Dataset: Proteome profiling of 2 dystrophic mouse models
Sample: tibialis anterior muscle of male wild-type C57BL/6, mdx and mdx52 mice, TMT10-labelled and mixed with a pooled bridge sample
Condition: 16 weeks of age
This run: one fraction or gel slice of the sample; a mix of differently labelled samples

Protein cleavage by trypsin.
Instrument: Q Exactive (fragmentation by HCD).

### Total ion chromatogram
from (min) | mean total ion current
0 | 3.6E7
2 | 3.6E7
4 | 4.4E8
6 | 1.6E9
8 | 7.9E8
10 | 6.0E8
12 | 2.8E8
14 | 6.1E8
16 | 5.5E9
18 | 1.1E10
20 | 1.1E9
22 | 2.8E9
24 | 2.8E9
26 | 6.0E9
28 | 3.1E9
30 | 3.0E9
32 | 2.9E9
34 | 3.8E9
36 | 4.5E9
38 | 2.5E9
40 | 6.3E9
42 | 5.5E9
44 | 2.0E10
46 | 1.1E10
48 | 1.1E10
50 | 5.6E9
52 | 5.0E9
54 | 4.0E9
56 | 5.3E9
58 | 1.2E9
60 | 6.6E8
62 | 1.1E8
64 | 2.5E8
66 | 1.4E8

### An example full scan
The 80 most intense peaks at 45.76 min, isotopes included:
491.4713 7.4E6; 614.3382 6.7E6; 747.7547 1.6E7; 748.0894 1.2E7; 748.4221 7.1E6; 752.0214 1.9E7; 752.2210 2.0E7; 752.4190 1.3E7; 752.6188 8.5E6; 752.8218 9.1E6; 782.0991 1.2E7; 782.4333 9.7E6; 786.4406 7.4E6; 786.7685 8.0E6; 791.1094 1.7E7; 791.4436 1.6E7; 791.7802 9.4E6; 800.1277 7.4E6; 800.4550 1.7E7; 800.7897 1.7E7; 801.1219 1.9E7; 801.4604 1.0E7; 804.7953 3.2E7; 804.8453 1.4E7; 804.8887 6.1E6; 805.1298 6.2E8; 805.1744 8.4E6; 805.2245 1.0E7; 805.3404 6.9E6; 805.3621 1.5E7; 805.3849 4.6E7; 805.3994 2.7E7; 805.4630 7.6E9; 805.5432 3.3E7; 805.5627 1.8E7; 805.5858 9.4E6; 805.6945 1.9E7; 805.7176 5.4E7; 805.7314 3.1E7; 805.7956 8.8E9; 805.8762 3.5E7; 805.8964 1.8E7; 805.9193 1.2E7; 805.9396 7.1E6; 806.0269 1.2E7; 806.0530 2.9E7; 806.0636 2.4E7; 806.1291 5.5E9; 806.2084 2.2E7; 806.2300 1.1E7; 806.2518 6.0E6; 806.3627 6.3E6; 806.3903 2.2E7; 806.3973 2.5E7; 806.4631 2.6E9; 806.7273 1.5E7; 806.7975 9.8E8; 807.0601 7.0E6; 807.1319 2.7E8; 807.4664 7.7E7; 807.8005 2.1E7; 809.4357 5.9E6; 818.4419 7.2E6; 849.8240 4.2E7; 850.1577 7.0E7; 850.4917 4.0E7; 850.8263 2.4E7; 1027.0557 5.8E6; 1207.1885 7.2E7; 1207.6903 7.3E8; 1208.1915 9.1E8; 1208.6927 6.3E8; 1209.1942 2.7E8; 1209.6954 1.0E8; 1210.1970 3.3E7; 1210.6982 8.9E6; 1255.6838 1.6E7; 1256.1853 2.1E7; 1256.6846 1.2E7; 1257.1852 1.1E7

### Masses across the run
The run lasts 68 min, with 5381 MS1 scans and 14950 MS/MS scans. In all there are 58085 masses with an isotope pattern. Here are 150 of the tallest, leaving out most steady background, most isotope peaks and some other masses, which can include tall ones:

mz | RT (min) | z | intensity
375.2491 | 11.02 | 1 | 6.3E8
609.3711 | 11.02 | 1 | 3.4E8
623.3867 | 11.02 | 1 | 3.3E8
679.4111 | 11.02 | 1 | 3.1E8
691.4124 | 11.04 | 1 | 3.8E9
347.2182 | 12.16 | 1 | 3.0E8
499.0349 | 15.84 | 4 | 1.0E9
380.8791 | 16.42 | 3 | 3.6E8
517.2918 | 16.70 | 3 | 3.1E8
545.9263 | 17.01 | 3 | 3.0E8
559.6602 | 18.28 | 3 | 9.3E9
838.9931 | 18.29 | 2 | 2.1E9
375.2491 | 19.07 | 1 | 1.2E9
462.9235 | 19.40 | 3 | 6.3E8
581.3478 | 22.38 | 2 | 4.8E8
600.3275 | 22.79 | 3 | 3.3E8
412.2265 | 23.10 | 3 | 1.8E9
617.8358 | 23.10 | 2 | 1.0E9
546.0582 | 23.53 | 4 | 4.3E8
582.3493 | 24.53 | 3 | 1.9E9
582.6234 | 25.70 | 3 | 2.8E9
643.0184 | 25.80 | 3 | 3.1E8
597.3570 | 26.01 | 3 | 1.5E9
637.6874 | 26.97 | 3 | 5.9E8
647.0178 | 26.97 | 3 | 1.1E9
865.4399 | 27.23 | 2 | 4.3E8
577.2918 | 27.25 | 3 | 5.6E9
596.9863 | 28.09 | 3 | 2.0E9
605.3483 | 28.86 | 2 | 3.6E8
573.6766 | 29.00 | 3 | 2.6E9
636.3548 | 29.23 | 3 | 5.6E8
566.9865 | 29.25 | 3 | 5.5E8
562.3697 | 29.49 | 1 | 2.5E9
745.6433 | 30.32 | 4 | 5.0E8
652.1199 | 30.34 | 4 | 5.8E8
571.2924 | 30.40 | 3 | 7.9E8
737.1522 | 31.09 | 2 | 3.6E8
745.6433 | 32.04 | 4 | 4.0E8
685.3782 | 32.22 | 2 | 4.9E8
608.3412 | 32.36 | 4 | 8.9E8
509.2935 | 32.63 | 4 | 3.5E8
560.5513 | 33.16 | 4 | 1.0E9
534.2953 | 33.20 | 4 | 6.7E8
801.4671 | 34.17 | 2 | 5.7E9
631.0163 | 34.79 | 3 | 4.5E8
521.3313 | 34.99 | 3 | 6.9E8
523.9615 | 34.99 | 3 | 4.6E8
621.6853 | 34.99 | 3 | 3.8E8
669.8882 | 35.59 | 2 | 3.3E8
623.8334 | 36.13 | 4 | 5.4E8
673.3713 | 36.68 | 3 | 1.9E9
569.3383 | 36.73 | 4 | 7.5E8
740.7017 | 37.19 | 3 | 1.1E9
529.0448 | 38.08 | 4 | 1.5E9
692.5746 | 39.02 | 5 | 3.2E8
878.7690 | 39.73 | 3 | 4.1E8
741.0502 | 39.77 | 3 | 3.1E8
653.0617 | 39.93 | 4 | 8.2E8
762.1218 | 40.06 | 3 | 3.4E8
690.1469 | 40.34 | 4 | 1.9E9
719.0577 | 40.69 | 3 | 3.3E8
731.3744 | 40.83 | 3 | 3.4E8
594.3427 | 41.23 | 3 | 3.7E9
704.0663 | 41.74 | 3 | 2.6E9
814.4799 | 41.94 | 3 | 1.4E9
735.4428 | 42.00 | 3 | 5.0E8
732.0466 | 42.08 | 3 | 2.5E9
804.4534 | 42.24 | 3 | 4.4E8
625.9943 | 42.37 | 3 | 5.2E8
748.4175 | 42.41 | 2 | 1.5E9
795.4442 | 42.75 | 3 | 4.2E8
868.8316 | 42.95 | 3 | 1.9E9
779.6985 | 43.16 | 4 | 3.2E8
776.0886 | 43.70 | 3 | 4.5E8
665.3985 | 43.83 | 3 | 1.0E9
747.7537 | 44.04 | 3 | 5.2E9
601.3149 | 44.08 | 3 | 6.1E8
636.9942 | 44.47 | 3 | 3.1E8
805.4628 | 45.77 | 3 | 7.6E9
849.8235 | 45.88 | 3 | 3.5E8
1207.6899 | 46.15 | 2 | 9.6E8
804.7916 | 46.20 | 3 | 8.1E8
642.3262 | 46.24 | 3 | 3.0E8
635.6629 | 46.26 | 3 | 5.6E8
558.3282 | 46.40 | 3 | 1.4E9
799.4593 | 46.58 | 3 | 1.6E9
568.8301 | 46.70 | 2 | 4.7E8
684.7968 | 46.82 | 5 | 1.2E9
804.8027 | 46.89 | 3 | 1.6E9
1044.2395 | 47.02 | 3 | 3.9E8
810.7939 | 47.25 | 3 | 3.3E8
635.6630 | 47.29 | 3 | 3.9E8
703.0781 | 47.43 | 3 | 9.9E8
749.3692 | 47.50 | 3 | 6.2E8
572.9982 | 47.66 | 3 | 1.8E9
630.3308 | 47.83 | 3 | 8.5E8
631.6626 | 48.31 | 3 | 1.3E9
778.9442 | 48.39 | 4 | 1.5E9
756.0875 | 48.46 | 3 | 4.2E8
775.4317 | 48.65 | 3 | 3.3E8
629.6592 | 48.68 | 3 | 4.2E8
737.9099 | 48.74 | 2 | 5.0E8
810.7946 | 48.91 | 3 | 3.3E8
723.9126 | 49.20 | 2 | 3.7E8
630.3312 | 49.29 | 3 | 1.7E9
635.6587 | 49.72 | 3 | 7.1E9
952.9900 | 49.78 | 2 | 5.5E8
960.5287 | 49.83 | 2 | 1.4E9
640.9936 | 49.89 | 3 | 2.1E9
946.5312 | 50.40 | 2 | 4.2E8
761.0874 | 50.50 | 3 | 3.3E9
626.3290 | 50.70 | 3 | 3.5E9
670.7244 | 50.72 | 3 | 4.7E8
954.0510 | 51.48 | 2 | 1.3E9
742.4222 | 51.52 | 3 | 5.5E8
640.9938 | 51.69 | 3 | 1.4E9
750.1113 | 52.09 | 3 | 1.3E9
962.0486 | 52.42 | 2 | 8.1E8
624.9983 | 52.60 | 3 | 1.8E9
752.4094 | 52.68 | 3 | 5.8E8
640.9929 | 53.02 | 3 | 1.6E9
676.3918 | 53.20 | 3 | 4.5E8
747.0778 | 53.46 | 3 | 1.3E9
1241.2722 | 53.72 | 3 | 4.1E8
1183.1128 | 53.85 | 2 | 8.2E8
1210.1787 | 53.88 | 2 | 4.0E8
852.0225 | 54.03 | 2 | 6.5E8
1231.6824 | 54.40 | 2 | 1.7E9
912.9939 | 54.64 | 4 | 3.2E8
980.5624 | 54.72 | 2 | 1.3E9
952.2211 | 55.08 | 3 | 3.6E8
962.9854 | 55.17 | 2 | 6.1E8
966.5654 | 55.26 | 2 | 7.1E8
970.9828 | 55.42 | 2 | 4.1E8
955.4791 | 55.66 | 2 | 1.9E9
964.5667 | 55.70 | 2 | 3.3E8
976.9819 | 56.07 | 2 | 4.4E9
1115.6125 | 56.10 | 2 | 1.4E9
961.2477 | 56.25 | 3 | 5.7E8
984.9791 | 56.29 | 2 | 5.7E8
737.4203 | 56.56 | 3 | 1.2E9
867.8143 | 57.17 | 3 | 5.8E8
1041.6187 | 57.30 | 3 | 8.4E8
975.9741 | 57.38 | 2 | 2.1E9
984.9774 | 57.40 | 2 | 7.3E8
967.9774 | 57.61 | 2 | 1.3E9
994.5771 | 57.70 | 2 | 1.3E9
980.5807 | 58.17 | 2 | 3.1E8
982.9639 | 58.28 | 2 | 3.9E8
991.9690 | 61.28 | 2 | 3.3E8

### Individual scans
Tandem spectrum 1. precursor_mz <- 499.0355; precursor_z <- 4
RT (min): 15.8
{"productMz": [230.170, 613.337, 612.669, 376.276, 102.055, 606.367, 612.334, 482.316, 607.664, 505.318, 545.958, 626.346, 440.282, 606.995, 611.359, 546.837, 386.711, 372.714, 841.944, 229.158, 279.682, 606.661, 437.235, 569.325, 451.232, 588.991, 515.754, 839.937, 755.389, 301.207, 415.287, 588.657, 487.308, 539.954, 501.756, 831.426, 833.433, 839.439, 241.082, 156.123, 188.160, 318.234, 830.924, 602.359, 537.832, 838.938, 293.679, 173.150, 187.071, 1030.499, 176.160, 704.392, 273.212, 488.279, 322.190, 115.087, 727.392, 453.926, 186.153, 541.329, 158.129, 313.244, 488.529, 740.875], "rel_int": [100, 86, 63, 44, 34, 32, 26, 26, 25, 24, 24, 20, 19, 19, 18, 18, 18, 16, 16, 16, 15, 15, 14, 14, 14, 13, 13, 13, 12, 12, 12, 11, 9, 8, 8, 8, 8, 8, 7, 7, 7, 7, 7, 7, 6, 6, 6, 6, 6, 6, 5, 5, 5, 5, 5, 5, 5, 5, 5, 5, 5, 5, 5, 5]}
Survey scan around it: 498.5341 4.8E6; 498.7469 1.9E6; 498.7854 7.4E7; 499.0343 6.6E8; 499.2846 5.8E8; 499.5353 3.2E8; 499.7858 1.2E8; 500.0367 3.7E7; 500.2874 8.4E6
Candidate peptides:
1) [+229.1629]-AREGEEEK[+229.1629]TEK[+229.1629] - 99%
Source protein: Ryanodine receptor 1 (Ryr1, E9PZQ0)
Marked peaks:
- immonium E, 102.055
- b2^2, 229.158
- tag ion, 230.170
- a1, 273.212
- b3^2, 293.679
- b1, 301.207
- b4^2, 322.190
- y1, 376.276
- b5^2, 386.711
- b2-NH3, 440.282
- b6^2, 451.232
- y4^2, 482.316
- y2-H2O, 487.308
- y2, 505.318
- b7^2, 515.754
- y5-H2O^2, 537.832
- b10^3, 539.954
- y5^2, 546.837
- b3-NH3, 569.325
- y6-H2O^2, 602.359
- y3, 606.367
- y6^2, 611.359
- b4-NH3, 626.346
- y8^2, 704.392
- b5-NH3, 755.389
- b7, 1030.499

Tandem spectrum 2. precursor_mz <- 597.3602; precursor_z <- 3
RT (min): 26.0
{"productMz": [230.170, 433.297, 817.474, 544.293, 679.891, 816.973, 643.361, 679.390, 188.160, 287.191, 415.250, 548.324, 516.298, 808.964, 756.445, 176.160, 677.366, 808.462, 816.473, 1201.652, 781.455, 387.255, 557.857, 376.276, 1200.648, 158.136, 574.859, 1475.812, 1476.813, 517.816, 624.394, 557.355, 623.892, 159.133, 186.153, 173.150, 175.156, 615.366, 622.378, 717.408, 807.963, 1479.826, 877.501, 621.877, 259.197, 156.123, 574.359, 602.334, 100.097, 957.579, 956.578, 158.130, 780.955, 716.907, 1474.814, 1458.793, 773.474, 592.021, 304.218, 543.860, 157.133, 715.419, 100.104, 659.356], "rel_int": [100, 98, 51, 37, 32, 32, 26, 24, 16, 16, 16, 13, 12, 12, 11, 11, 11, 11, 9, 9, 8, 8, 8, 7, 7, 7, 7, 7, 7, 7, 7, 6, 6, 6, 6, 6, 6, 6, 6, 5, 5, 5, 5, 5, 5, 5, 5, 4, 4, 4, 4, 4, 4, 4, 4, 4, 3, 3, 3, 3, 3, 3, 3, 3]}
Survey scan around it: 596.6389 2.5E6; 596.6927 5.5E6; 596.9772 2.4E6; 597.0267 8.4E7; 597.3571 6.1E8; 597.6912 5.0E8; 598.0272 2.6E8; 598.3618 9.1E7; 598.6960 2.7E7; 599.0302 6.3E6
Candidate peptides:
1) [+229.1629]-GQEVIK[+229.1629]EDGK[+229.1629] - 99%
Source protein: Titin (Ttn, A2ASS6)
Marked peaks:
- tag ion, 230.170
- a1, 259.197
- b1, 287.191
- y1, 376.276
- a2, 387.255
- b2, 415.250
- y2, 433.297
- a3, 516.298
- y5^2, 517.816
- b3, 544.293
- y3, 548.324
- b6^2, 557.355
- b6^2 isotope, 557.857
- y6^2, 574.359
- K[+229.1629]ED internal, 602.334
- a4, 615.366
- b7^2, 621.877
- b7^2 isotope, 622.378
- y7^2, 623.892
- y7^2 isotope, 624.394
- b4, 643.361
- y4-H2O, 659.356
- y4, 677.366
- b8^2, 679.390
- b8^2 isotope, 679.891
- IK[+229.1629]ED internal, 715.419
- b5, 756.445

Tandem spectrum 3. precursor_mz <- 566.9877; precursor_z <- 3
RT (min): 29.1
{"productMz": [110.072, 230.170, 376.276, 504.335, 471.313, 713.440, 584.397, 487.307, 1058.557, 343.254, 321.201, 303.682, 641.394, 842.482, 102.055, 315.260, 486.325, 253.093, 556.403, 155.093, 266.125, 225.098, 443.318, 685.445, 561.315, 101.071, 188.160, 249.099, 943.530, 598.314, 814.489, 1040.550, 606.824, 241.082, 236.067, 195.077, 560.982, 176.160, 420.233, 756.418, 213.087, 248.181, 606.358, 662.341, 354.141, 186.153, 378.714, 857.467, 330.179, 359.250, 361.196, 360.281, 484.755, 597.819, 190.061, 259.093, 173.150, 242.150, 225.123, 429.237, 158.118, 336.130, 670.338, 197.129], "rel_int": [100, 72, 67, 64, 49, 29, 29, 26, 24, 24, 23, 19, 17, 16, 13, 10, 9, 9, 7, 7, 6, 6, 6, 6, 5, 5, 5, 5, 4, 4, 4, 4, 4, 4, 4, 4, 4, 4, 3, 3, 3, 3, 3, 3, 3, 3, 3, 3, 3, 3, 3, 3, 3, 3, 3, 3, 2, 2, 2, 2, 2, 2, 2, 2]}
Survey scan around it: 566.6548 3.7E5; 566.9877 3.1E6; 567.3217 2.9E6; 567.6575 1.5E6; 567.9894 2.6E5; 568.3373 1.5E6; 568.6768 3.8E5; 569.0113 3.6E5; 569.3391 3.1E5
Candidate peptides:
1) [+229.1629]-LQLEETDHQK[+229.1629] - 99%
Source protein: Plectin (Plec, Q9QXS1)
Marked peaks:
- immonium Q, 101.071
- immonium E, 102.055
- immonium H, 110.072
- DH-CO internal, 225.098
- tag ion, 230.170
- EE-H2O internal, 241.082
- QL internal, 242.150
- DH internal, 253.093
- EE internal, 259.093
- HQ internal, 266.125
- a1, 315.260
- y3^2, 321.201
- TDH-H2O internal, 336.130
- b1, 343.254
- TDH internal, 354.141
- y1-NH3, 359.250
- y1, 376.276
- y4^2, 378.714
- y5-H2O^2, 420.233
- y5^2, 429.237
- a2, 443.318
- b2, 471.313
- y6-H2O^2, 484.755
- y2-H2O, 486.325
- y2-NH3, 487.307
- y2, 504.335
- a3, 556.403
- precursor-H2O^3, 560.982
- precursor-NH3^3, 561.315
- b3, 584.397
- b8^2, 598.314
- y3, 641.394
- b9^2, 662.341
- y9-NH3^2, 670.338
- a4, 685.445
- b4, 713.440
- y4, 756.418
- a5, 814.489
- b5, 842.482
- y5, 857.467
- b6, 943.530
- b7-H2O, 1040.550
- b7, 1058.557

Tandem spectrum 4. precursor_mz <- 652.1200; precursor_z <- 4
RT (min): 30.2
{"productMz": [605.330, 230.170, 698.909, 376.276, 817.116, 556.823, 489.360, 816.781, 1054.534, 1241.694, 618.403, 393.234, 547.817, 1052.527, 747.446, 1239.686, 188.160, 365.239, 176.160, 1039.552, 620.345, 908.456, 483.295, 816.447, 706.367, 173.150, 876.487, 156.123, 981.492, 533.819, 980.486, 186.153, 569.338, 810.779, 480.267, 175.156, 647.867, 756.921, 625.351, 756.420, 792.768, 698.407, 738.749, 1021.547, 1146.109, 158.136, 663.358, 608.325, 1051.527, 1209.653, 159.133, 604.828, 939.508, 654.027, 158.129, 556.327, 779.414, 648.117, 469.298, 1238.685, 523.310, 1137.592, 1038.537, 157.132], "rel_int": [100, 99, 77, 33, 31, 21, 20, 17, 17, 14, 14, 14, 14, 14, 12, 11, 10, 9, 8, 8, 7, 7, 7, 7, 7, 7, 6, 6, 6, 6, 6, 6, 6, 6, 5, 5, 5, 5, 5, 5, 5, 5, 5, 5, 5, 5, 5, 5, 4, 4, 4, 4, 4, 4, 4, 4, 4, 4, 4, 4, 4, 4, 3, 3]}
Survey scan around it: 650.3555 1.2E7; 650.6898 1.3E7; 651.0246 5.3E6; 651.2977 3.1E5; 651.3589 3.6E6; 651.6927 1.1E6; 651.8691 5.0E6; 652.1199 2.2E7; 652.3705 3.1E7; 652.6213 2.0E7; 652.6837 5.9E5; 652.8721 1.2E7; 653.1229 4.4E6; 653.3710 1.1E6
Candidate peptides:
1) [+229.1629]-YSQK[+229.1629]EDK[+229.1629]YEEEIK[+229.1629] - 99%
Source protein: Tropomyosin alpha-1 chain (Tpm1, P58771) (or a close relative)
Marked peaks:
- tag ion, 230.170
- a1, 365.239
- y1, 376.276
- b1, 393.234
- b2, 480.267
- b4^2, 483.295
- y2, 489.360
- b5^2, 547.817
- b6^2, 605.330
- b3, 608.325
- y3, 618.403
- b9^3, 620.345
- precursor-NH3^4, 647.867
- precursor-NH3^4 isotope, 648.117
- b10^3, 663.358
- y7^2, 698.909
- b11^3, 706.367
- y4, 747.446
- y8^2, 756.420
- y8^2 isotope, 756.921
- K[+229.1629]YEE internal, 779.414
- y5, 876.487
- y6-H2O, 1021.547
- y6, 1039.552
- b6, 1209.653

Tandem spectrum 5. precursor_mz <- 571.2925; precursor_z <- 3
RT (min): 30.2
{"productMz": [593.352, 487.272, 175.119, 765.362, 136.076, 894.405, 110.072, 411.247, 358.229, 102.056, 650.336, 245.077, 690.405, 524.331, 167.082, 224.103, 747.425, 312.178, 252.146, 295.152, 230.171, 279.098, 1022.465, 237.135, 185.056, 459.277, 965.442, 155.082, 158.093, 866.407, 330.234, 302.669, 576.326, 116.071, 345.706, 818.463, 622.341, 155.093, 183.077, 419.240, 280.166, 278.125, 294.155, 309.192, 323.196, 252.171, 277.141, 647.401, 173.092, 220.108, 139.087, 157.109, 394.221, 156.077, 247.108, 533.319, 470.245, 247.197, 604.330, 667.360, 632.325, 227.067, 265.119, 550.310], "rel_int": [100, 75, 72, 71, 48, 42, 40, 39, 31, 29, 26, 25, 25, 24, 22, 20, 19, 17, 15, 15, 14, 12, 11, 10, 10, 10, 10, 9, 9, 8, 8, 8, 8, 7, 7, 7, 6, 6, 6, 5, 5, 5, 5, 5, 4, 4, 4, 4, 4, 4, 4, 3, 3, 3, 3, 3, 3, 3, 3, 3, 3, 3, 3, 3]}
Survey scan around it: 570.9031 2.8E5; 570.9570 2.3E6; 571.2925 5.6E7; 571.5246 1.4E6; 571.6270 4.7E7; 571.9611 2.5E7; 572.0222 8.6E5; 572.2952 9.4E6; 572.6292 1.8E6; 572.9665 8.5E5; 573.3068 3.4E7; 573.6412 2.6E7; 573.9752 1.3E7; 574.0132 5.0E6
Candidate peptides:
1) [+229.1629]-QEYDEAGPS[-18.0106]IVHR - 90%
Source protein: Actin, alpha skeletal muscle (Acta1, P68134) (or a close relative)
Marked peaks:
- immonium E, 102.056
- immonium H, 110.072
- immonium Y, 136.076
- PS[-18.0106]-CO internal, 139.087
- GP internal, 155.082
- y1-H2O, 157.109
- y1-NH3, 158.093
- PS[-18.0106] internal, 167.082
- y1, 175.119
- GPS[-18.0106] internal, 224.103
- DE-H2O internal, 227.067
- tag ion, 230.171
- VH internal, 237.135
- DE internal, 245.077
- YD internal, 279.098
- PS[-18.0106]I internal, 280.166
- y2-NH3, 295.152
- y2, 312.178
- a1, 330.234
- y6^2, 345.706
- b1, 358.229
- y3-NH3, 394.221
- y3, 411.247
- S[-18.0106]IVH internal, 419.240
- a2, 459.277
- b2-NH3, 470.245
- b2, 487.272
- y4, 524.331
- y5-NH3, 576.326
- y5, 593.352
- a3, 622.341
- b3-H2O, 632.325
- b3, 650.336
- y6, 690.405
- y7, 747.425
- b4, 765.362
- y8, 818.463
- a5, 866.407
- b5, 894.405
- b6, 965.442
- b7, 1022.465

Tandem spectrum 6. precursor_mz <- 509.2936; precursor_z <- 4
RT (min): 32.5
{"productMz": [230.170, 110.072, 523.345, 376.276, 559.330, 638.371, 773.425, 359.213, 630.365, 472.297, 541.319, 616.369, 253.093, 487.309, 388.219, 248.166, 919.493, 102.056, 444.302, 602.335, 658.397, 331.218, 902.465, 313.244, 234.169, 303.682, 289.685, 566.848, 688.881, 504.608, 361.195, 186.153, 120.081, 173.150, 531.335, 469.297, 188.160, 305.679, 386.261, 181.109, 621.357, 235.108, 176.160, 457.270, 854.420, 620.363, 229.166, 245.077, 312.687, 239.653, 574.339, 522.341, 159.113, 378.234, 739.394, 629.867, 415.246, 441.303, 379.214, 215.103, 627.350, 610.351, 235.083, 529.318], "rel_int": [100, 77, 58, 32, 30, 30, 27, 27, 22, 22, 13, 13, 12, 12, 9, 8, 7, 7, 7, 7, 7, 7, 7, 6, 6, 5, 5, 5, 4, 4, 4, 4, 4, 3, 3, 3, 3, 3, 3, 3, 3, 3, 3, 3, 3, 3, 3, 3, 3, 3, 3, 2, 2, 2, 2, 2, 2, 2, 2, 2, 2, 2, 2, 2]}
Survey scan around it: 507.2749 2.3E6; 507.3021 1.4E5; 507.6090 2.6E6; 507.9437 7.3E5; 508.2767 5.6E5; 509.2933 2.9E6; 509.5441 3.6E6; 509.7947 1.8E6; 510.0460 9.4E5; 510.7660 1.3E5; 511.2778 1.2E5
Candidate peptides:
1) [+229.1629]-EISVDEK[+229.1629]HDFK[+229.1629] - 99%
Source protein: Myomesin-1 (Myom1, Q62234)
Marked peaks:
- immonium E, 102.056
- immonium H, 110.072
- immonium F, 120.081
- VD internal, 215.103
- tag ion, 230.170
- DE internal, 245.077
- HD internal, 253.093
- a1, 331.218
- b1, 359.213
- y1, 376.276
- y5^3, 378.234
- y4-H2O^2, 379.214
- y4^2, 388.219
- a2, 444.302
- EK[+229.1629]-H2O internal, 469.297
- b2, 472.297
- EK[+229.1629] internal, 487.309
- b9^3, 504.608
- y2, 523.345
- a3, 531.335
- b3-H2O, 541.319
- b3, 559.330
- y5^2, 566.848
- DEK[+229.1629] internal, 602.335
- K[+229.1629]HD internal, 610.351
- y3-H2O, 620.363
- b7-H2O^2, 621.357
- b7^2, 630.365
- y3, 638.371
- b4, 658.397
- y7^2, 688.881
- DEK[+229.1629]H internal, 739.394
- b5, 773.425
- b6, 902.465

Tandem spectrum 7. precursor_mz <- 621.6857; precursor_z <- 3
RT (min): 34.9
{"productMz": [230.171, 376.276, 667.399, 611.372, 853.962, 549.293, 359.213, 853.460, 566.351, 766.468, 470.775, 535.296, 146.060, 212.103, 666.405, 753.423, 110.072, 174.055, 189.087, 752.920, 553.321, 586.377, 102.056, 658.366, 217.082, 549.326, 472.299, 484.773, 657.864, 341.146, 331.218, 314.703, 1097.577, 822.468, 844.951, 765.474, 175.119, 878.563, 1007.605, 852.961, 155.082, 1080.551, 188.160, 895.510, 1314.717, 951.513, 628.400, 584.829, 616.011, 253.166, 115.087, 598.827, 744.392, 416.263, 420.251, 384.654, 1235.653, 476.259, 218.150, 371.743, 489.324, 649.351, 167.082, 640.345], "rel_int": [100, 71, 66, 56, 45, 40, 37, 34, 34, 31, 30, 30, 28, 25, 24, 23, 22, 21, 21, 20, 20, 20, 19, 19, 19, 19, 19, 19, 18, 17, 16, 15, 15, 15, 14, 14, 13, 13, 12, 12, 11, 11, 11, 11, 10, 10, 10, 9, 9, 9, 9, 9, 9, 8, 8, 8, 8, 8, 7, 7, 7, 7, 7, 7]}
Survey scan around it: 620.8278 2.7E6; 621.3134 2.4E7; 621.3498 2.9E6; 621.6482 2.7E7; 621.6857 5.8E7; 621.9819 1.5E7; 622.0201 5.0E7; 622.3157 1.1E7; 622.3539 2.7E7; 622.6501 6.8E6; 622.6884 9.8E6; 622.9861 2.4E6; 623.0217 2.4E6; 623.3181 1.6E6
Candidate peptides:
1) [+229.1629]-ELRPNEEVTW[+3.9949]K[+229.1629] - 90%
Source protein: NADH dehydrogenase [ubiquinone] 1 beta subcomplex subunit 1 (Ndufb1, P0DN34)
Marked peaks:
- immonium E, 102.056
- PN internal, 212.103
- tag ion, 230.171
- b3^2, 314.703
- a1, 331.218
- PNE internal, 341.146
- b1, 359.213
- y1, 376.276
- b5^2, 420.251
- b2, 472.299
- b6-NH3^2, 476.259
- b6^2, 484.773
- b7^2, 549.293
- y2-NH3, 549.326
- y2, 566.351
- b8^2, 598.827
- b3-NH3, 611.372
- precursor-NH3^3, 616.011
- b3, 628.400
- b9-H2O^2, 640.345
- b9^2, 649.351
- y3, 667.399
- b10^2, 744.392
- y10^2, 752.920
- y10^2 isotope, 753.423
- y4, 766.468
- b5-NH3, 822.468
- y5, 895.510
- b6-NH3, 951.513
- b7-NH3, 1080.551
- b7, 1097.577
- y8, 1235.653

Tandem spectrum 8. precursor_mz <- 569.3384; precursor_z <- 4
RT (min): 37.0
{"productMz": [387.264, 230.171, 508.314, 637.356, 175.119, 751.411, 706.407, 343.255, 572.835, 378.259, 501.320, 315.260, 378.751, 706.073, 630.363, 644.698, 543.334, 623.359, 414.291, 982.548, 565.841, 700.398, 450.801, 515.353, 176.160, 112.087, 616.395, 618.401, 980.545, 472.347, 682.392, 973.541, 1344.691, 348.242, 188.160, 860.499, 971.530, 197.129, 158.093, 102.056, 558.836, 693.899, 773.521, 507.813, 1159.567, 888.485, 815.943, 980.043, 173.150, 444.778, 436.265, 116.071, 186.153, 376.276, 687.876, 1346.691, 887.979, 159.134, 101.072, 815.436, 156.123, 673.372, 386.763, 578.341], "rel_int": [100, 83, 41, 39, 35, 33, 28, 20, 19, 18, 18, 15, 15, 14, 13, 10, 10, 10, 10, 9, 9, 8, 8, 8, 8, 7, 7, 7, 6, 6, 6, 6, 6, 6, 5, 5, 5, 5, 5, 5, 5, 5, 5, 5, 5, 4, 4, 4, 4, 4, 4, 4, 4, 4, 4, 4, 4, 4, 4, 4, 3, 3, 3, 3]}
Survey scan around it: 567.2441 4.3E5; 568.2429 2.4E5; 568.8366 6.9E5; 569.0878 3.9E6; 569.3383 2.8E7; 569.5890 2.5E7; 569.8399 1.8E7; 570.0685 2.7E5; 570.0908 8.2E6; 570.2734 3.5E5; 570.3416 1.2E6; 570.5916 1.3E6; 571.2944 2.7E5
Candidate peptides:
1) [+229.1629]-IAEK[+229.1629]DEEIDQLK[+229.1629]R - 99%
Source protein: Myosin-4 (Myh4, Q5SX39) (or a close relative)
Marked peaks:
- immonium Q, 101.072
- immonium E, 102.056
- immonium R-NH3, 112.087
- y1-NH3, 158.093
- y1, 175.119
- tag ion, 230.171
- a1, 315.260
- b1, 343.255
- y4-NH3^2, 378.751
- y4^2, 387.264
- b2, 414.291
- y5-NH3^2, 436.265
- y5^2, 444.778
- b4^2, 450.801
- y6^2, 501.320
- b5^2, 508.314
- y2-NH3, 515.353
- b3, 543.334
- y7^2, 565.841
- b6^2, 572.835
- y8^2, 630.363
- b7^2, 637.356
- y12^3, 644.698
- AEK[+229.1629]D internal, 673.372
- y9^2, 687.876
- b8^2, 693.899
- b9^2, 751.411
- y4, 773.521
- b10^2, 815.436
- b10^2 isotope, 815.943

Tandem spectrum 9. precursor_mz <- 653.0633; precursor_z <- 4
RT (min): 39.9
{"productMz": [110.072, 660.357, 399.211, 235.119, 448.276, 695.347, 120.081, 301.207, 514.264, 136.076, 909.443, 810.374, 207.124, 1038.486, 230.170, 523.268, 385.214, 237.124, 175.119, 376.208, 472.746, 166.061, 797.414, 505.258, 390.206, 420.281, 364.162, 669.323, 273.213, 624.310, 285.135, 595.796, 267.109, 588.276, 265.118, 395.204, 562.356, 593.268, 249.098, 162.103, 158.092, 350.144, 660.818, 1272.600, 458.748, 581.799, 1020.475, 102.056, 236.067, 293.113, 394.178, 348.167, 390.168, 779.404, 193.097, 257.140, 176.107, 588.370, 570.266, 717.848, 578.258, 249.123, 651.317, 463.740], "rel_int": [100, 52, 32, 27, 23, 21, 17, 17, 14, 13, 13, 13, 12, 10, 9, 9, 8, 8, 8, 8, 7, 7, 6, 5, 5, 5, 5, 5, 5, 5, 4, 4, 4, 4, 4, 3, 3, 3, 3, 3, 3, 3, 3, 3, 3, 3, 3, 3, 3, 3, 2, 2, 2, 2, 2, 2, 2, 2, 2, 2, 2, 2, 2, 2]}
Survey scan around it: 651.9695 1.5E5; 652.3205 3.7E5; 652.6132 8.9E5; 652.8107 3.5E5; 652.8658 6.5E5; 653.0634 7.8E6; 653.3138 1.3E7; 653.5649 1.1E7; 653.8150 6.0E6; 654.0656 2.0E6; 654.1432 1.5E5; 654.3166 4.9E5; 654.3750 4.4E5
Candidate peptides:
1) [+229.1629]-AFPDHFTYEPHEVDATQGYR - 99%
Source protein: Glycogen [starch] synthase, muscle (Gys1, Q9Z1E4)
Marked peaks:
- immonium E, 102.056
- immonium H, 110.072
- immonium F, 120.081
- immonium Y, 136.076
- y1-NH3, 158.092
- y1, 175.119
- PH-CO internal, 207.124
- tag ion, 230.170
- PH internal, 235.119
- TY-CO internal, 237.124
- HE-H2O internal, 249.098
- FT internal, 249.123
- HF-CO internal, 257.140
- TY internal, 265.118
- HE internal, 267.109
- a1, 273.213
- HF internal, 285.135
- YE internal, 293.113
- b1, 301.207
- PDH internal, 350.144
- EPH internal, 364.162
- YEP internal, 390.168
- b5-H2O^2, 390.206
- y3, 395.204
- b5^2, 399.211
- a2, 420.281
- b2, 448.276
- b6-H2O^2, 463.740
- b6^2, 472.746
- b7-H2O^2, 514.264
- y4, 523.268
- PHEVD internal, 578.258
- y10^2, 588.276
- b8-H2O^2, 595.796
- y5, 624.310
- b4, 660.357
- b9^2, 669.323
- y6, 695.347
- b10^2, 717.848
- b5-H2O, 779.404
- b5, 797.414
- y7, 810.374
- y8, 909.443
- y9-H2O, 1020.475
- y9, 1038.486
- y11, 1272.600

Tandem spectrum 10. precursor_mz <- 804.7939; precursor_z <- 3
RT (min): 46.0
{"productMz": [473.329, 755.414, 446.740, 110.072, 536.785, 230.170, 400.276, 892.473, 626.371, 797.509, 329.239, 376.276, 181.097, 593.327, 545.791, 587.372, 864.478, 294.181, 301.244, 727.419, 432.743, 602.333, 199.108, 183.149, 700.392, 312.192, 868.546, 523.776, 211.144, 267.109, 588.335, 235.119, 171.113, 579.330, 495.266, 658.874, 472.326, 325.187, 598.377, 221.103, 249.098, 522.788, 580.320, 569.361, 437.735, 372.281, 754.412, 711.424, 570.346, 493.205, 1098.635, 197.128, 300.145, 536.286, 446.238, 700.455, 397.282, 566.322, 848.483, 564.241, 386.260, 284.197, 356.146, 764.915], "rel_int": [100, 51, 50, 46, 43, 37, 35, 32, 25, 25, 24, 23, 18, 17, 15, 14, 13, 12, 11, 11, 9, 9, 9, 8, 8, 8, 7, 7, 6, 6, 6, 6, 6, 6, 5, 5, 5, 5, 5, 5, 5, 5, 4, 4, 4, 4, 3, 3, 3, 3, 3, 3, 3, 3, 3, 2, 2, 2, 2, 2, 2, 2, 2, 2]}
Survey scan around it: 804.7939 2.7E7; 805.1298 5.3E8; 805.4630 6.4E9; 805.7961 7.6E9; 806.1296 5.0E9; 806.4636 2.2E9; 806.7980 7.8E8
Candidate peptides:
1) [+229.1629]-VAPEEHPVLLTEAPLNPK[+229.1629] - 90%
Source protein: Actin, cytoplasmic 2 (Actg1, P63260) (or a close relative)
Marked peaks:
- immonium H, 110.072
- PL-CO internal, 183.149
- PV internal, 197.128
- PL internal, 211.144
- tag ion, 230.170
- HP internal, 235.119
- EH-H2O internal, 249.098
- EH internal, 267.109
- a1, 301.244
- PLN internal, 325.187
- b1, 329.239
- PEE internal, 356.146
- a2, 372.281
- y1, 376.276
- b2, 400.276
- b6-H2O^2, 437.735
- b6^2, 446.740
- y2, 473.329
- PEEH internal, 493.205
- b7^2, 495.266
- y3-H2O, 569.361
- y3-NH3, 570.346
- y3, 587.372
- a4, 598.377
- b4, 626.371
- y4, 700.455
- a5, 727.419
- b5, 755.414
- y5, 797.509
- a6, 864.478
- y6, 868.546
- b6, 892.473
- y8, 1098.635

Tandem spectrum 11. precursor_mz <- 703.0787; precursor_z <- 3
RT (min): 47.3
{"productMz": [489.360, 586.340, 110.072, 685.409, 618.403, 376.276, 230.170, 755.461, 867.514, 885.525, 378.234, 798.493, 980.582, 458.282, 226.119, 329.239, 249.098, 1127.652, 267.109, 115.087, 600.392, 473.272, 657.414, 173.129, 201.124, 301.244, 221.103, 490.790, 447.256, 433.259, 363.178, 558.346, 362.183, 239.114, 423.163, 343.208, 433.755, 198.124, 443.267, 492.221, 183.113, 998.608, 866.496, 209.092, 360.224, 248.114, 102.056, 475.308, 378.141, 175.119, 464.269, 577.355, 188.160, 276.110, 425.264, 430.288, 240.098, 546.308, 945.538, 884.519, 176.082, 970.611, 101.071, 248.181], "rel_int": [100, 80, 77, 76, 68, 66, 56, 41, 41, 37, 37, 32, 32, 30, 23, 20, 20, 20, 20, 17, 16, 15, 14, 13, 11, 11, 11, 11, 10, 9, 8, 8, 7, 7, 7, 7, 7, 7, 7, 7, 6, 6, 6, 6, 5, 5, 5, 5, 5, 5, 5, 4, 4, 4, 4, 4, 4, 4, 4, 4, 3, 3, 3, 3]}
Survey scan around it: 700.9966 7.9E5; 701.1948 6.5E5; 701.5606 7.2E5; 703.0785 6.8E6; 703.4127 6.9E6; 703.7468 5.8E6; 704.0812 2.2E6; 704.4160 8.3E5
Candidate peptides:
1) [+229.1629]-VEQVLSLEPQHELK[+229.1629] - 99%
Source protein: Vesicle-associated membrane protein-associated protein B (Vapb, Q9QY76)
Marked peaks:
- immonium Q, 101.071
- immonium E, 102.056
- immonium H, 110.072
- LS-CO internal, 173.129
- LS-H2O internal, 183.113
- PQ-CO internal, 198.124
- LS internal, 201.124
- PQ internal, 226.119
- tag ion, 230.170
- HE-CO internal, 239.114
- HE-H2O internal, 249.098
- HE internal, 267.109
- a1, 301.244
- b1, 329.239
- PQH internal, 363.178
- y1, 376.276
- y4^2, 378.234
- a2, 430.288
- y5-H2O^2, 433.259
- y5-NH3^2, 433.755
- b2, 458.282
- y2, 489.360
- y6^2, 490.790
- EPQH internal, 492.221
- y7-H2O^2, 546.308
- a3, 558.346
- b3, 586.340
- y3-H2O, 600.392
- y3, 618.403
- a4, 657.414
- b4, 685.409
- y4, 755.461
- b5, 798.493
- y5-NH3, 866.496
- b6-H2O, 867.514
- b6, 885.525
- a7, 970.611
- y6, 980.582
- b7, 998.608
- b8, 1127.652

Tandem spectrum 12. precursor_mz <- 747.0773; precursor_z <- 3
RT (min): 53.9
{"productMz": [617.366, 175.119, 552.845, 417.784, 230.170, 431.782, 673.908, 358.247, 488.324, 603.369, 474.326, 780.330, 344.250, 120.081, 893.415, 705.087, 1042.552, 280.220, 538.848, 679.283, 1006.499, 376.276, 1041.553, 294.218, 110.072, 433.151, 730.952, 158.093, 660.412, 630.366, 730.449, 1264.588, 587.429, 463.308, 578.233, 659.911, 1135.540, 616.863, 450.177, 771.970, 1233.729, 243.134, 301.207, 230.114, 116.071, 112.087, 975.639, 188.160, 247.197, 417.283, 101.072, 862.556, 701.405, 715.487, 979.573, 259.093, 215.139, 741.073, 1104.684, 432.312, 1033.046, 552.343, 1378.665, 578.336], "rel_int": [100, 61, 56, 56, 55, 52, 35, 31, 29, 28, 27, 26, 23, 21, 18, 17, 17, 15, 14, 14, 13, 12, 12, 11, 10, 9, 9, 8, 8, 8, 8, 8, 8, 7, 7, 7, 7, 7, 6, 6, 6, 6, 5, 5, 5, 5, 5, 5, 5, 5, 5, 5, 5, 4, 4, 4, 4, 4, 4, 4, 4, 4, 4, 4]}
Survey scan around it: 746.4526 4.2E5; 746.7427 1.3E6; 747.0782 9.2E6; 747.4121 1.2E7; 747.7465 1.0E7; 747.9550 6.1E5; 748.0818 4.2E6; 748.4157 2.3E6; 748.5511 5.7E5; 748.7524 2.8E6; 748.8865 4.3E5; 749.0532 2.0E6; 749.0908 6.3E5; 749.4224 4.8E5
Candidate peptides:
1) [+229.1629]-K[+229.1629]QFLEELLTTQC[+57.0215]DR - 99%
Source protein: Myosin regulatory light chain 11 (Myl11, P97457)
Marked peaks:
- immonium Q, 101.072
- immonium R-NH3, 112.087
- immonium F, 120.081
- y1-NH3, 158.093
- y1, 175.119
- LT internal, 215.139
- TQ internal, 230.114
- tag ion, 230.170
- LE internal, 243.134
- EE internal, 259.093
- b1^2, 294.218
- b2^2, 358.247
- b3^2, 431.782
- y3-NH3, 433.151
- y3, 450.177
- b4^2, 488.324
- b5^2, 552.845
- y4, 578.233
- b1, 587.429
- b6^2, 617.366
- b7^2, 673.908
- y5, 679.283
- b2, 715.487
- b8^2, 730.449
- b8^2 isotope, 730.952
- precursor-H2O^3, 741.073
- b9-H2O^2, 771.970
- y6, 780.330
- b3, 862.556
- y7, 893.415
- b4, 975.639
- y8, 1006.499
- b5, 1104.684
- y9, 1135.540
- b6, 1233.729
- y10, 1264.588

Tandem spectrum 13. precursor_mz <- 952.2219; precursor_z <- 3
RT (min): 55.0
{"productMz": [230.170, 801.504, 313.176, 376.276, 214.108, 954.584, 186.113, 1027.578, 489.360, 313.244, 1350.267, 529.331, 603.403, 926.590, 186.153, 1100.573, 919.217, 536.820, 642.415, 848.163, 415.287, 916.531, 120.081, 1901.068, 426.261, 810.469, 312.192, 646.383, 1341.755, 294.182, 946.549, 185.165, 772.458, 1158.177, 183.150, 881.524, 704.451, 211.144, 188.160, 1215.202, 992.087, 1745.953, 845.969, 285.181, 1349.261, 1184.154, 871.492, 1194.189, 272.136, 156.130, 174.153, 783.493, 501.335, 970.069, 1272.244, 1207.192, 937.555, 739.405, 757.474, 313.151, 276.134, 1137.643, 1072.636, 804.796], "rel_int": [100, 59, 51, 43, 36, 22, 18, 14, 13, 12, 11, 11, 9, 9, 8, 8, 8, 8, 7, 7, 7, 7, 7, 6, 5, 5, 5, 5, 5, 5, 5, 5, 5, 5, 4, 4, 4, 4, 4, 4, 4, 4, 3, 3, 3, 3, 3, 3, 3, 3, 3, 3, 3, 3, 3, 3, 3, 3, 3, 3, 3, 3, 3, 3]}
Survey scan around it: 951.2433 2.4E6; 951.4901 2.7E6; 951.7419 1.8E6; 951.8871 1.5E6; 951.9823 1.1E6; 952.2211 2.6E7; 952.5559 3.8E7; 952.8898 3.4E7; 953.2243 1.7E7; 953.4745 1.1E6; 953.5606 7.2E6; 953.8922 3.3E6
Candidate peptides:
1) [+229.1629]-LVINGK[+100.0160]PITIFQERDPTNIK[+229.1629] - 70%
Source protein: Glyceraldehyde-3-phosphate dehydrogenase (Gapdh, P16858), if the peptide is right
Marked peaks:
- immonium F, 120.081
- tag ion, 230.170
- PIT-H2O internal, 294.182
- PIT internal, 312.192
- PTN internal, 313.151
- y1, 376.276
- y2, 489.360
- y7^2, 536.820
- y3, 603.403
- y4, 704.451
- y5-H2O, 783.493
- y5, 801.504
- y12^2, 845.969
- y6, 916.531
- a6, 926.590
- b6-NH3, 937.555
- precursor-NH3^3, 946.549
- b6, 954.584
- b14^2, 970.069
- b15^2, 1027.578
- y7, 1072.636
- y14, 1901.068

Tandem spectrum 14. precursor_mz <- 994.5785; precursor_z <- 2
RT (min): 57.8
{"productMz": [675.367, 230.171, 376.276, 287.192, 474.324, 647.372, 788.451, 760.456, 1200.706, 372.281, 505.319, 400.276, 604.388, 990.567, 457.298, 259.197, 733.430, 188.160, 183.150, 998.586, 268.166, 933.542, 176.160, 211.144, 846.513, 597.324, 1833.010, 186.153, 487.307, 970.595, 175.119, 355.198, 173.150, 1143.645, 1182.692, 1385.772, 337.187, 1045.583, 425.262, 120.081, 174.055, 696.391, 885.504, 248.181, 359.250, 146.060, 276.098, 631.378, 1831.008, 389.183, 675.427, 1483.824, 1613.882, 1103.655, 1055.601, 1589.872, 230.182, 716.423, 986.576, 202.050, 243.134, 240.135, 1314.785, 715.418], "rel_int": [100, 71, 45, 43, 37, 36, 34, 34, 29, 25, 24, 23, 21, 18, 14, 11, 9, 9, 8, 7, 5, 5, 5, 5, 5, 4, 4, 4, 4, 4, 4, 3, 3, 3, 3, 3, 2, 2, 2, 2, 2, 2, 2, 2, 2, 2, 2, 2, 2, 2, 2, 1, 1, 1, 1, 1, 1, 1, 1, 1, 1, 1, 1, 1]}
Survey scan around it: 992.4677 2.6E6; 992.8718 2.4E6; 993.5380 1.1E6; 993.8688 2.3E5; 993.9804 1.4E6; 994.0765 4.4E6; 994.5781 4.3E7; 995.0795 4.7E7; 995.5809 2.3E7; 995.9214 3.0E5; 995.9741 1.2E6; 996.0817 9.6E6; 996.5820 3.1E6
Candidate peptides:
1) [+229.1629]-GIGW[+31.9898]IPIGSLEVEK[+229.1629] - 90%
Source protein: Nebulin (Neb, A0A571BF58)
Marked peaks:
- IP-CO internal, 183.150
- IP internal, 211.144
- tag ion, 230.171
- LE internal, 243.134
- a1, 259.197
- PIG internal, 268.166
- GW[+31.9898] internal, 276.098
- b1, 287.192
- PIGS internal, 355.198
- y1-NH3, 359.250
- a2, 372.281
- y1, 376.276
- IGW[+31.9898] internal, 389.183
- b2, 400.276
- b3, 457.298
- y2-H2O, 487.307
- y2, 505.319
- PIGSLE internal, 597.324
- y3, 604.388
- a4, 647.372
- b4, 675.367
- y4-H2O, 715.418
- y4, 733.430
- a5, 760.456
- b5, 788.451
- y5, 846.513
- b6, 885.504
- y6, 933.542
- a7, 970.595
- y7, 990.567
- b7, 998.586
- b8, 1055.601
- y8, 1103.655
- y9-H2O, 1182.692
- y9, 1200.706

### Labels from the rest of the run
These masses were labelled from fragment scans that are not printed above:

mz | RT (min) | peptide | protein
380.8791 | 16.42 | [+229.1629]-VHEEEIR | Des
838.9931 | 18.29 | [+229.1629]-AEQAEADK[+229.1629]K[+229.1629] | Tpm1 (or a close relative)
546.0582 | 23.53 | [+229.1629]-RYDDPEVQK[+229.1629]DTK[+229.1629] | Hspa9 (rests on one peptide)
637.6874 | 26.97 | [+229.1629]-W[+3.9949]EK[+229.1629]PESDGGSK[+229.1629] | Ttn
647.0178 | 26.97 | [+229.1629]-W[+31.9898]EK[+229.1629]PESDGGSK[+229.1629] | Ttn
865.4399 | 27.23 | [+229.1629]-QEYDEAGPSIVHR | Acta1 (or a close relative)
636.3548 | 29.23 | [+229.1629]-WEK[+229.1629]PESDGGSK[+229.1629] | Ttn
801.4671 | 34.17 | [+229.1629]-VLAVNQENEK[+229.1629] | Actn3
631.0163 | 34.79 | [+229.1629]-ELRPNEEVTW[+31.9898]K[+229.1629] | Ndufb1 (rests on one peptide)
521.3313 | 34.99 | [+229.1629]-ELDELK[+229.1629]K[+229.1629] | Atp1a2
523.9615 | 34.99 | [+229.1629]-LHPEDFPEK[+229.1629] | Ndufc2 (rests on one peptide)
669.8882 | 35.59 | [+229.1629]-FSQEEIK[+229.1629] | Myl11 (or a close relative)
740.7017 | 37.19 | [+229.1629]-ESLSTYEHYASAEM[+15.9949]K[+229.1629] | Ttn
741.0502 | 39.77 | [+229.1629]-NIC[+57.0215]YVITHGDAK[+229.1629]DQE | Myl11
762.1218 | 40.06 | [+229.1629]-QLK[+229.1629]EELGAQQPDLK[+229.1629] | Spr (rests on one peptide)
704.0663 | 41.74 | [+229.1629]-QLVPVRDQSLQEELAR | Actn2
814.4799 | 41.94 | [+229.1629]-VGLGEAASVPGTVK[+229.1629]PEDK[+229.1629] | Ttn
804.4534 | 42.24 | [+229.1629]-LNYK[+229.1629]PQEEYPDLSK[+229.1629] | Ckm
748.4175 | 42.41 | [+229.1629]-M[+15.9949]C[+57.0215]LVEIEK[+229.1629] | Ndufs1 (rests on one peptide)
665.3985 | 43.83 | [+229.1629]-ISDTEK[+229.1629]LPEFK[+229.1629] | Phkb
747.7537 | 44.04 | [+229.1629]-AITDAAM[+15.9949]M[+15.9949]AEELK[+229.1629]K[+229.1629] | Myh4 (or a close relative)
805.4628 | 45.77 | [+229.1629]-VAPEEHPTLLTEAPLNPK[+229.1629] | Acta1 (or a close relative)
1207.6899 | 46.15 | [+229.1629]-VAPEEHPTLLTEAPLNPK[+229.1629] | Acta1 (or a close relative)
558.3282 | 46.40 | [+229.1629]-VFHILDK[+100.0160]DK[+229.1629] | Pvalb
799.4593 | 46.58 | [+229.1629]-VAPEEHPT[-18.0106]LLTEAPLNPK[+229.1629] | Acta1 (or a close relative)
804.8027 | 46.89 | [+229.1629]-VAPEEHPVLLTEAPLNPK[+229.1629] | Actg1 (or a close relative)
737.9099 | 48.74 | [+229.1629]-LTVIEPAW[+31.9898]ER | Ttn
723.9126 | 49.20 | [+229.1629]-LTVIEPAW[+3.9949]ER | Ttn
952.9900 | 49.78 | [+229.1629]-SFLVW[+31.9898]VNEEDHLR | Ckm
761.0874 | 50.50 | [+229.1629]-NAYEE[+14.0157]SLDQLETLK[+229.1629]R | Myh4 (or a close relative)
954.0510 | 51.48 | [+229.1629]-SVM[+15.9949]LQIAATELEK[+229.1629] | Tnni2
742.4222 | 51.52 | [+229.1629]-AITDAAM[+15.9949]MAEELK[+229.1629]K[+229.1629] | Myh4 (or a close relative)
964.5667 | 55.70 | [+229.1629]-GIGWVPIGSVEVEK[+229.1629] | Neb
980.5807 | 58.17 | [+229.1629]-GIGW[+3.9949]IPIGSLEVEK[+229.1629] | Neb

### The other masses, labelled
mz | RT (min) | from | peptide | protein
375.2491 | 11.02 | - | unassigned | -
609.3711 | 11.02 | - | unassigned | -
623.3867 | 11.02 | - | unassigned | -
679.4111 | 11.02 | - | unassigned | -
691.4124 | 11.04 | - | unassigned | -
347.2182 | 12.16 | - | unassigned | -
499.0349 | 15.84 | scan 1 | [+229.1629]-AREGEEEK[+229.1629]TEK[+229.1629] | Ryr1
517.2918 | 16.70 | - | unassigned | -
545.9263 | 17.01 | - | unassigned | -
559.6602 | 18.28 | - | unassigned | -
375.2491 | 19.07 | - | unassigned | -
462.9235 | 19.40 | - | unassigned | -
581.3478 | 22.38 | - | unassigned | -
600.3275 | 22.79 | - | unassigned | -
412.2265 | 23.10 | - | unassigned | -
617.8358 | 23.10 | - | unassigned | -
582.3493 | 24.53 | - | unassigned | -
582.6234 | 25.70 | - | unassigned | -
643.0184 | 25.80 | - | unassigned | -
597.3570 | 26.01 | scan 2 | [+229.1629]-GQEVIK[+229.1629]EDGK[+229.1629] | Ttn
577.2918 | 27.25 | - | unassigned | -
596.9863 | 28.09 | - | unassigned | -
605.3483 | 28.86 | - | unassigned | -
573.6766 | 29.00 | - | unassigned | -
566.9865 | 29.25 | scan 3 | [+229.1629]-LQLEETDHQK[+229.1629] | Plec
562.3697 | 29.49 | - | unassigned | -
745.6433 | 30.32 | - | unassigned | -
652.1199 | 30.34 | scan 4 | [+229.1629]-YSQK[+229.1629]EDK[+229.1629]YEEEIK[+229.1629] | Tpm1 (or a close relative)
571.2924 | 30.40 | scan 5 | [+229.1629]-QEYDEAGPS[-18.0106]IVHR | Acta1 (or a close relative)
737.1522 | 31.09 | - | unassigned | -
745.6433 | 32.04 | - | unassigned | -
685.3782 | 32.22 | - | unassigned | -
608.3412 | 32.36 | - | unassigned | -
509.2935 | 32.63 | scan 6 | [+229.1629]-EISVDEK[+229.1629]HDFK[+229.1629] | Myom1
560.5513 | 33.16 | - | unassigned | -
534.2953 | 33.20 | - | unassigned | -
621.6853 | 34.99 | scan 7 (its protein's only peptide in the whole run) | [+229.1629]-ELRPNEEVTW[+3.9949]K[+229.1629] | Ndufb1 (rests on one peptide)
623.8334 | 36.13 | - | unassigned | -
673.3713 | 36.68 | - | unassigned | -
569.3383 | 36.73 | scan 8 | [+229.1629]-IAEK[+229.1629]DEEIDQLK[+229.1629]R | Myh4 (or a close relative)
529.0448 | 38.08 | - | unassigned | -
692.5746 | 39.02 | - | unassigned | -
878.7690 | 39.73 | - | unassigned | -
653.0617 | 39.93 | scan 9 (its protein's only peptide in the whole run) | [+229.1629]-AFPDHFTYEPHEVDATQGYR | Gys1 (rests on one peptide)
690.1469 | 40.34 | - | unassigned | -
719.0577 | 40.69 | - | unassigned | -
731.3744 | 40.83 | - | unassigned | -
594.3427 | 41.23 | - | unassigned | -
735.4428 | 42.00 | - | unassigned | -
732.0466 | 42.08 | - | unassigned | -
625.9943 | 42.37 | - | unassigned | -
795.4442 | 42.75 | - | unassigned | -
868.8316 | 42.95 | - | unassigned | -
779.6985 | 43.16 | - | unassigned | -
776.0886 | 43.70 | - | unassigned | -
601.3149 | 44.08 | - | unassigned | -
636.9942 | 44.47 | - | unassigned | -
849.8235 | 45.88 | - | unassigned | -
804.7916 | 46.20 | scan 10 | [+229.1629]-VAPEEHPVLLTEAPLNPK[+229.1629] | Actg1 (or a close relative)
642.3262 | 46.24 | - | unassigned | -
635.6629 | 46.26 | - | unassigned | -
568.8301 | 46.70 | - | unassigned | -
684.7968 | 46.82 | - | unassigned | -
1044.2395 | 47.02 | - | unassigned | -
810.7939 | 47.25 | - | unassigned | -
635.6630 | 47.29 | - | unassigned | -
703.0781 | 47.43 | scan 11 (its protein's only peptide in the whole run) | [+229.1629]-VEQVLSLEPQHELK[+229.1629] | Vapb (rests on one peptide)
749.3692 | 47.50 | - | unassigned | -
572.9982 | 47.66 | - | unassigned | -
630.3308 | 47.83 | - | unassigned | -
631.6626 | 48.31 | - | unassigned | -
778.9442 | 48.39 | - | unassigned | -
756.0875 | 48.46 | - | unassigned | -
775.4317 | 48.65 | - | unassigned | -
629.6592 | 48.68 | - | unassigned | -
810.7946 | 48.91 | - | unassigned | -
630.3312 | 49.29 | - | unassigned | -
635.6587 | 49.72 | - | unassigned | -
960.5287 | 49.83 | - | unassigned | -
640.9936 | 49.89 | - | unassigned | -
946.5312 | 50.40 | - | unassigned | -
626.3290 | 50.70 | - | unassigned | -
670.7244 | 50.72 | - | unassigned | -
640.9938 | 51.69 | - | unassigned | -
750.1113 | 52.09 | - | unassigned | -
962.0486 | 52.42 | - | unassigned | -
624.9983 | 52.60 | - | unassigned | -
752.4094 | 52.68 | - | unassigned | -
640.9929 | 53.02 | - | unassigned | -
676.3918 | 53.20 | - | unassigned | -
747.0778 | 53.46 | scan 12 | [+229.1629]-K[+229.1629]QFLEELLTTQC[+57.0215]DR | Myl11
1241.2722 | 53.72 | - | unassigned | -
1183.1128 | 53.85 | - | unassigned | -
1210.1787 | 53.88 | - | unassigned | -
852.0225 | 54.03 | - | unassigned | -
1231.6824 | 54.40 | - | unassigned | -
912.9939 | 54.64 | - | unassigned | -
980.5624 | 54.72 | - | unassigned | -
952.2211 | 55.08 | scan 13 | [+229.1629]-LVINGK[+100.0160]PITIFQERDPTNIK[+229.1629] (uncertain) | Gapdh, if the peptide is right
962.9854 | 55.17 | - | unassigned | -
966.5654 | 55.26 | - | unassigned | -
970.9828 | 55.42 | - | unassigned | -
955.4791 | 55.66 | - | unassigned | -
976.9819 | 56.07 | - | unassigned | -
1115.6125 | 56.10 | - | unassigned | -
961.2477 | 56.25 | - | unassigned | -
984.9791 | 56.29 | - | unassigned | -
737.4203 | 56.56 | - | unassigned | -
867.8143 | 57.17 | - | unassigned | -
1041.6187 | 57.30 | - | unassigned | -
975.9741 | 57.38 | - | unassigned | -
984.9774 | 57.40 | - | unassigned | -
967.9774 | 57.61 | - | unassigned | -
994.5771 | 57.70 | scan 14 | [+229.1629]-GIGW[+31.9898]IPIGSLEVEK[+229.1629] | Neb
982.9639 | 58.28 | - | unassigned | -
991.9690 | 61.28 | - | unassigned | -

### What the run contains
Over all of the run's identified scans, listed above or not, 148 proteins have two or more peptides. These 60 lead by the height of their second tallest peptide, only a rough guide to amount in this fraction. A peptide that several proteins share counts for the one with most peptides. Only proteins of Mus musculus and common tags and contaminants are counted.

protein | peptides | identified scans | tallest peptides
Myosin-4 (Myh4, Q5SX39) | 89 | 151 | 5.2E9 3.3E9 7.5E8
Titin (Ttn, A2ASS6) | 152 | 218 | 1.5E9 1.4E9 1.1E9
Actin, alpha skeletal muscle (Acta1, P68134) | 21 | 71 | 7.6E9 7.9E8 1.8E8
Tropomyosin alpha-1 chain (Tpm1, P58771) | 30 | 91 | 2.1E9 5.8E8 2.5E8
Creatine kinase M-type (Ckm, P07310) | 11 | 29 | 5.5E8 4.4E8 2.1E8
Nebulin (Neb, A0A571BF58) | 47 | 66 | 1.3E9 3.3E8 2.1E8
Myosin regulatory light chain 11 (Myl11, P97457) | 16 | 33 | 1.3E9 3.3E8 3.1E8
Myomesin-1 (Myom1, Q62234) | 11 | 23 | 3.5E8 3.0E8 7.2E7
Actin, cytoplasmic 2 (Actg1, P63260) (or a close relative) | 2 | 8 | 1.6E9 2.7E8
Plectin (Plec, Q9QXS1) | 13 | 18 | 5.5E8 2.0E8 1.4E8
Ryanodine receptor 1 (Ryr1, E9PZQ0) | 5 | 12 | 1.0E9 2.0E8 1.9E7
Keratin, type II cytoskeletal 1 (KRT1, P04264, Homo sapiens), a common contaminant | 5 | 7 | 2.4E8 1.9E8 1.4E7
Parvalbumin alpha (Pvalb, P32848) | 7 | 14 | 1.4E9 1.7E8 1.1E8
Myosin light chain 1/3, skeletal muscle isoform (Myl1, P05977) | 10 | 17 | 2.6E8 1.5E8 1.3E8
Sodium/potassium-transporting ATPase subunit alpha-2 (Atp1a2, Q6PIE5) | 3 | 5 | 6.9E8 1.5E8 1.1E6
Myosin-1 (Myh1, Q5SX40) | 26 | 43 | 1.7E8 9.6E7 8.7E7
Fructose-bisphosphate aldolase A (Aldoa, P05064) | 13 | 15 | 1.6E8 9.1E7 7.1E7
Myosin-binding protein C, slow-type (Mybpc1, Q6P6L5) | 12 | 15 | 9.4E7 8.0E7 2.4E7
Alpha-actinin-2 (Actn2, Q9JI91) | 9 | 15 | 2.6E9 7.2E7 5.5E7
Tropomyosin beta chain (Tpm2, P58774) | 14 | 20 | 7.3E7 6.1E7 6.0E7
Phosphoglycerate mutase 2 (Pgam2, O70250) | 3 | 7 | 2.0E8 4.6E7 1.2E7
Triosephosphate isomerase (Tpi1, P17751) | 2 | 4 | 4.3E9 4.6E7
Beta-enolase (Eno3, P21550) | 10 | 13 | 8.0E7 4.5E7 2.5E7
Alpha-actinin-3 (Actn3, O88990) | 24 | 39 | 5.7E9 4.4E7 3.6E7
Sarcoplasmic/endoplasmic reticulum calcium ATPase 1 (Atp2a1, Q8R429) | 17 | 18 | 5.4E7 4.3E7 4.1E7
Myosin-2 (Myh2, G3UW82) | 6 | 7 | 2.5E8 3.7E7 6.9E6
Troponin C, skeletal muscle (Tnnc2, P20801) | 4 | 5 | 4.2E7 3.6E7 1.4E7
Glyceraldehyde-3-phosphate dehydrogenase (Gapdh, P16858) | 5 | 7 | 3.6E8 3.4E7 3.2E7
Desmin (Des, P31001) | 6 | 9 | 3.6E8 3.3E7 2.1E7
Troponin I, fast skeletal muscle (Tnni2, P13412) | 3 | 6 | 1.3E9 3.1E7 1.8E7
Glycogen phosphorylase, muscle form (Pygm, Q9WUB3) | 14 | 15 | 7.9E7 2.9E7 2.2E7
EH domain-binding protein 1-like protein 1 (Ehbp1l1, Q99MS7) | 3 | 5 | 3.9E7 2.8E7 7.4E6
L-lactate dehydrogenase A chain (Ldha, P06151) | 6 | 6 | 5.3E7 2.2E7 1.4E7
Annexin A6 (Anxa6, P14824) | 4 | 6 | 3.4E7 2.2E7 2.9E6
Troponin T, fast skeletal muscle (Tnnt3, Q9QZ47) | 10 | 12 | 2.2E7 2.0E7 1.8E7
Pyruvate kinase PKM (Pkm, P52480) | 7 | 8 | 6.5E7 1.9E7 7.3E6
Ras-related protein Rab-1A (Rab1a, P62821) | 2 | 4 | 2.8E7 1.9E7
Hemoglobin subunit alpha (Hba, P01942) | 2 | 3 | 3.1E7 1.7E7
Large ribosomal subunit protein uL30 (Rpl7, P14148) | 2 | 3 | 1.2E8 1.6E7
Myosin-binding protein C, fast-type (Mybpc2, Q5XKE0) | 7 | 8 | 1.9E7 1.5E7 7.3E6
Heat shock cognate 71 kDa protein (Hspa8, P63017) | 7 | 7 | 2.4E7 1.2E7 4.9E6
ATP-dependent 6-phosphofructokinase, muscle type (Pfkm, P47857) | 2 | 7 | 1.2E7 1.2E7
Calsequestrin-1 (Casq1, O09165) | 4 | 5 | 9.9E7 1.1E7 4.3E6
Histidine-rich calcium-binding protein (Hrc, Q9WVE4) | 2 | 9 | 3.0E7 1.0E7
Albumin (Alb, P07724) | 7 | 8 | 1.8E7 1.0E7 8.8E6
E3 ubiquitin-protein ligase UBR4 (Ubr4, A2AN08) | 2 | 2 | 1.9E7 9.2E6
Phosphorylase b kinase regulatory subunit beta (Phkb, Q7TSH2) | 3 | 4 | 1.0E9 8.8E6 1.8E6
Adenylate kinase isoenzyme 1 (Ak1, Q9R0Y5) | 5 | 5 | 2.5E7 8.3E6 6.4E6
Triadin (Trdn, E9Q9K5) | 3 | 5 | 2.9E8 8.2E6 3.6E6
Malate dehydrogenase, mitochondrial (Mdh2, P08249) | 5 | 6 | 1.3E8 8.0E6 6.1E6
MICOS complex subunit Mic60 (Immt, Q8CAQ8) | 3 | 7 | 2.6E8 7.9E6 3.3E6
UDP-glucose:glycoprotein glucosyltransferase 1 (Uggt1, Q6P5E4) | 2 | 2 | 2.9E7 7.5E6
Aconitate hydratase, mitochondrial (Aco2, Q99KI0) | 6 | 7 | 3.9E7 7.4E6 3.4E6
Isocitrate dehydrogenase [NAD] subunit alpha, mitochondrial (Idh3a, Q9D6R2) | 4 | 4 | 1.2E7 7.4E6 6.0E6
AMP deaminase 1 (Ampd1, Q3V1D3) | 2 | 3 | 1.7E8 7.4E6
Myomesin 2 (Myom2, Q14BI5) | 12 | 12 | 5.0E7 7.2E6 6.8E6
ATP synthase F(1) complex catalytic subunit beta, mitochondrial (Atp5f1b, P56480) | 3 | 6 | 3.2E7 7.1E6 7.0E6
Phosphoglycerate kinase 1 (Pgk1, P09411) | 4 | 4 | 1.2E7 7.0E6 3.3E6
Myoglobin (Mb, P04247) | 2 | 3 | 2.6E7 7.0E6
ATP synthase F(1) complex subunit alpha, mitochondrial (Atp5f1a, Q03265) | 5 | 5 | 6.7E6 5.9E6 5.6E6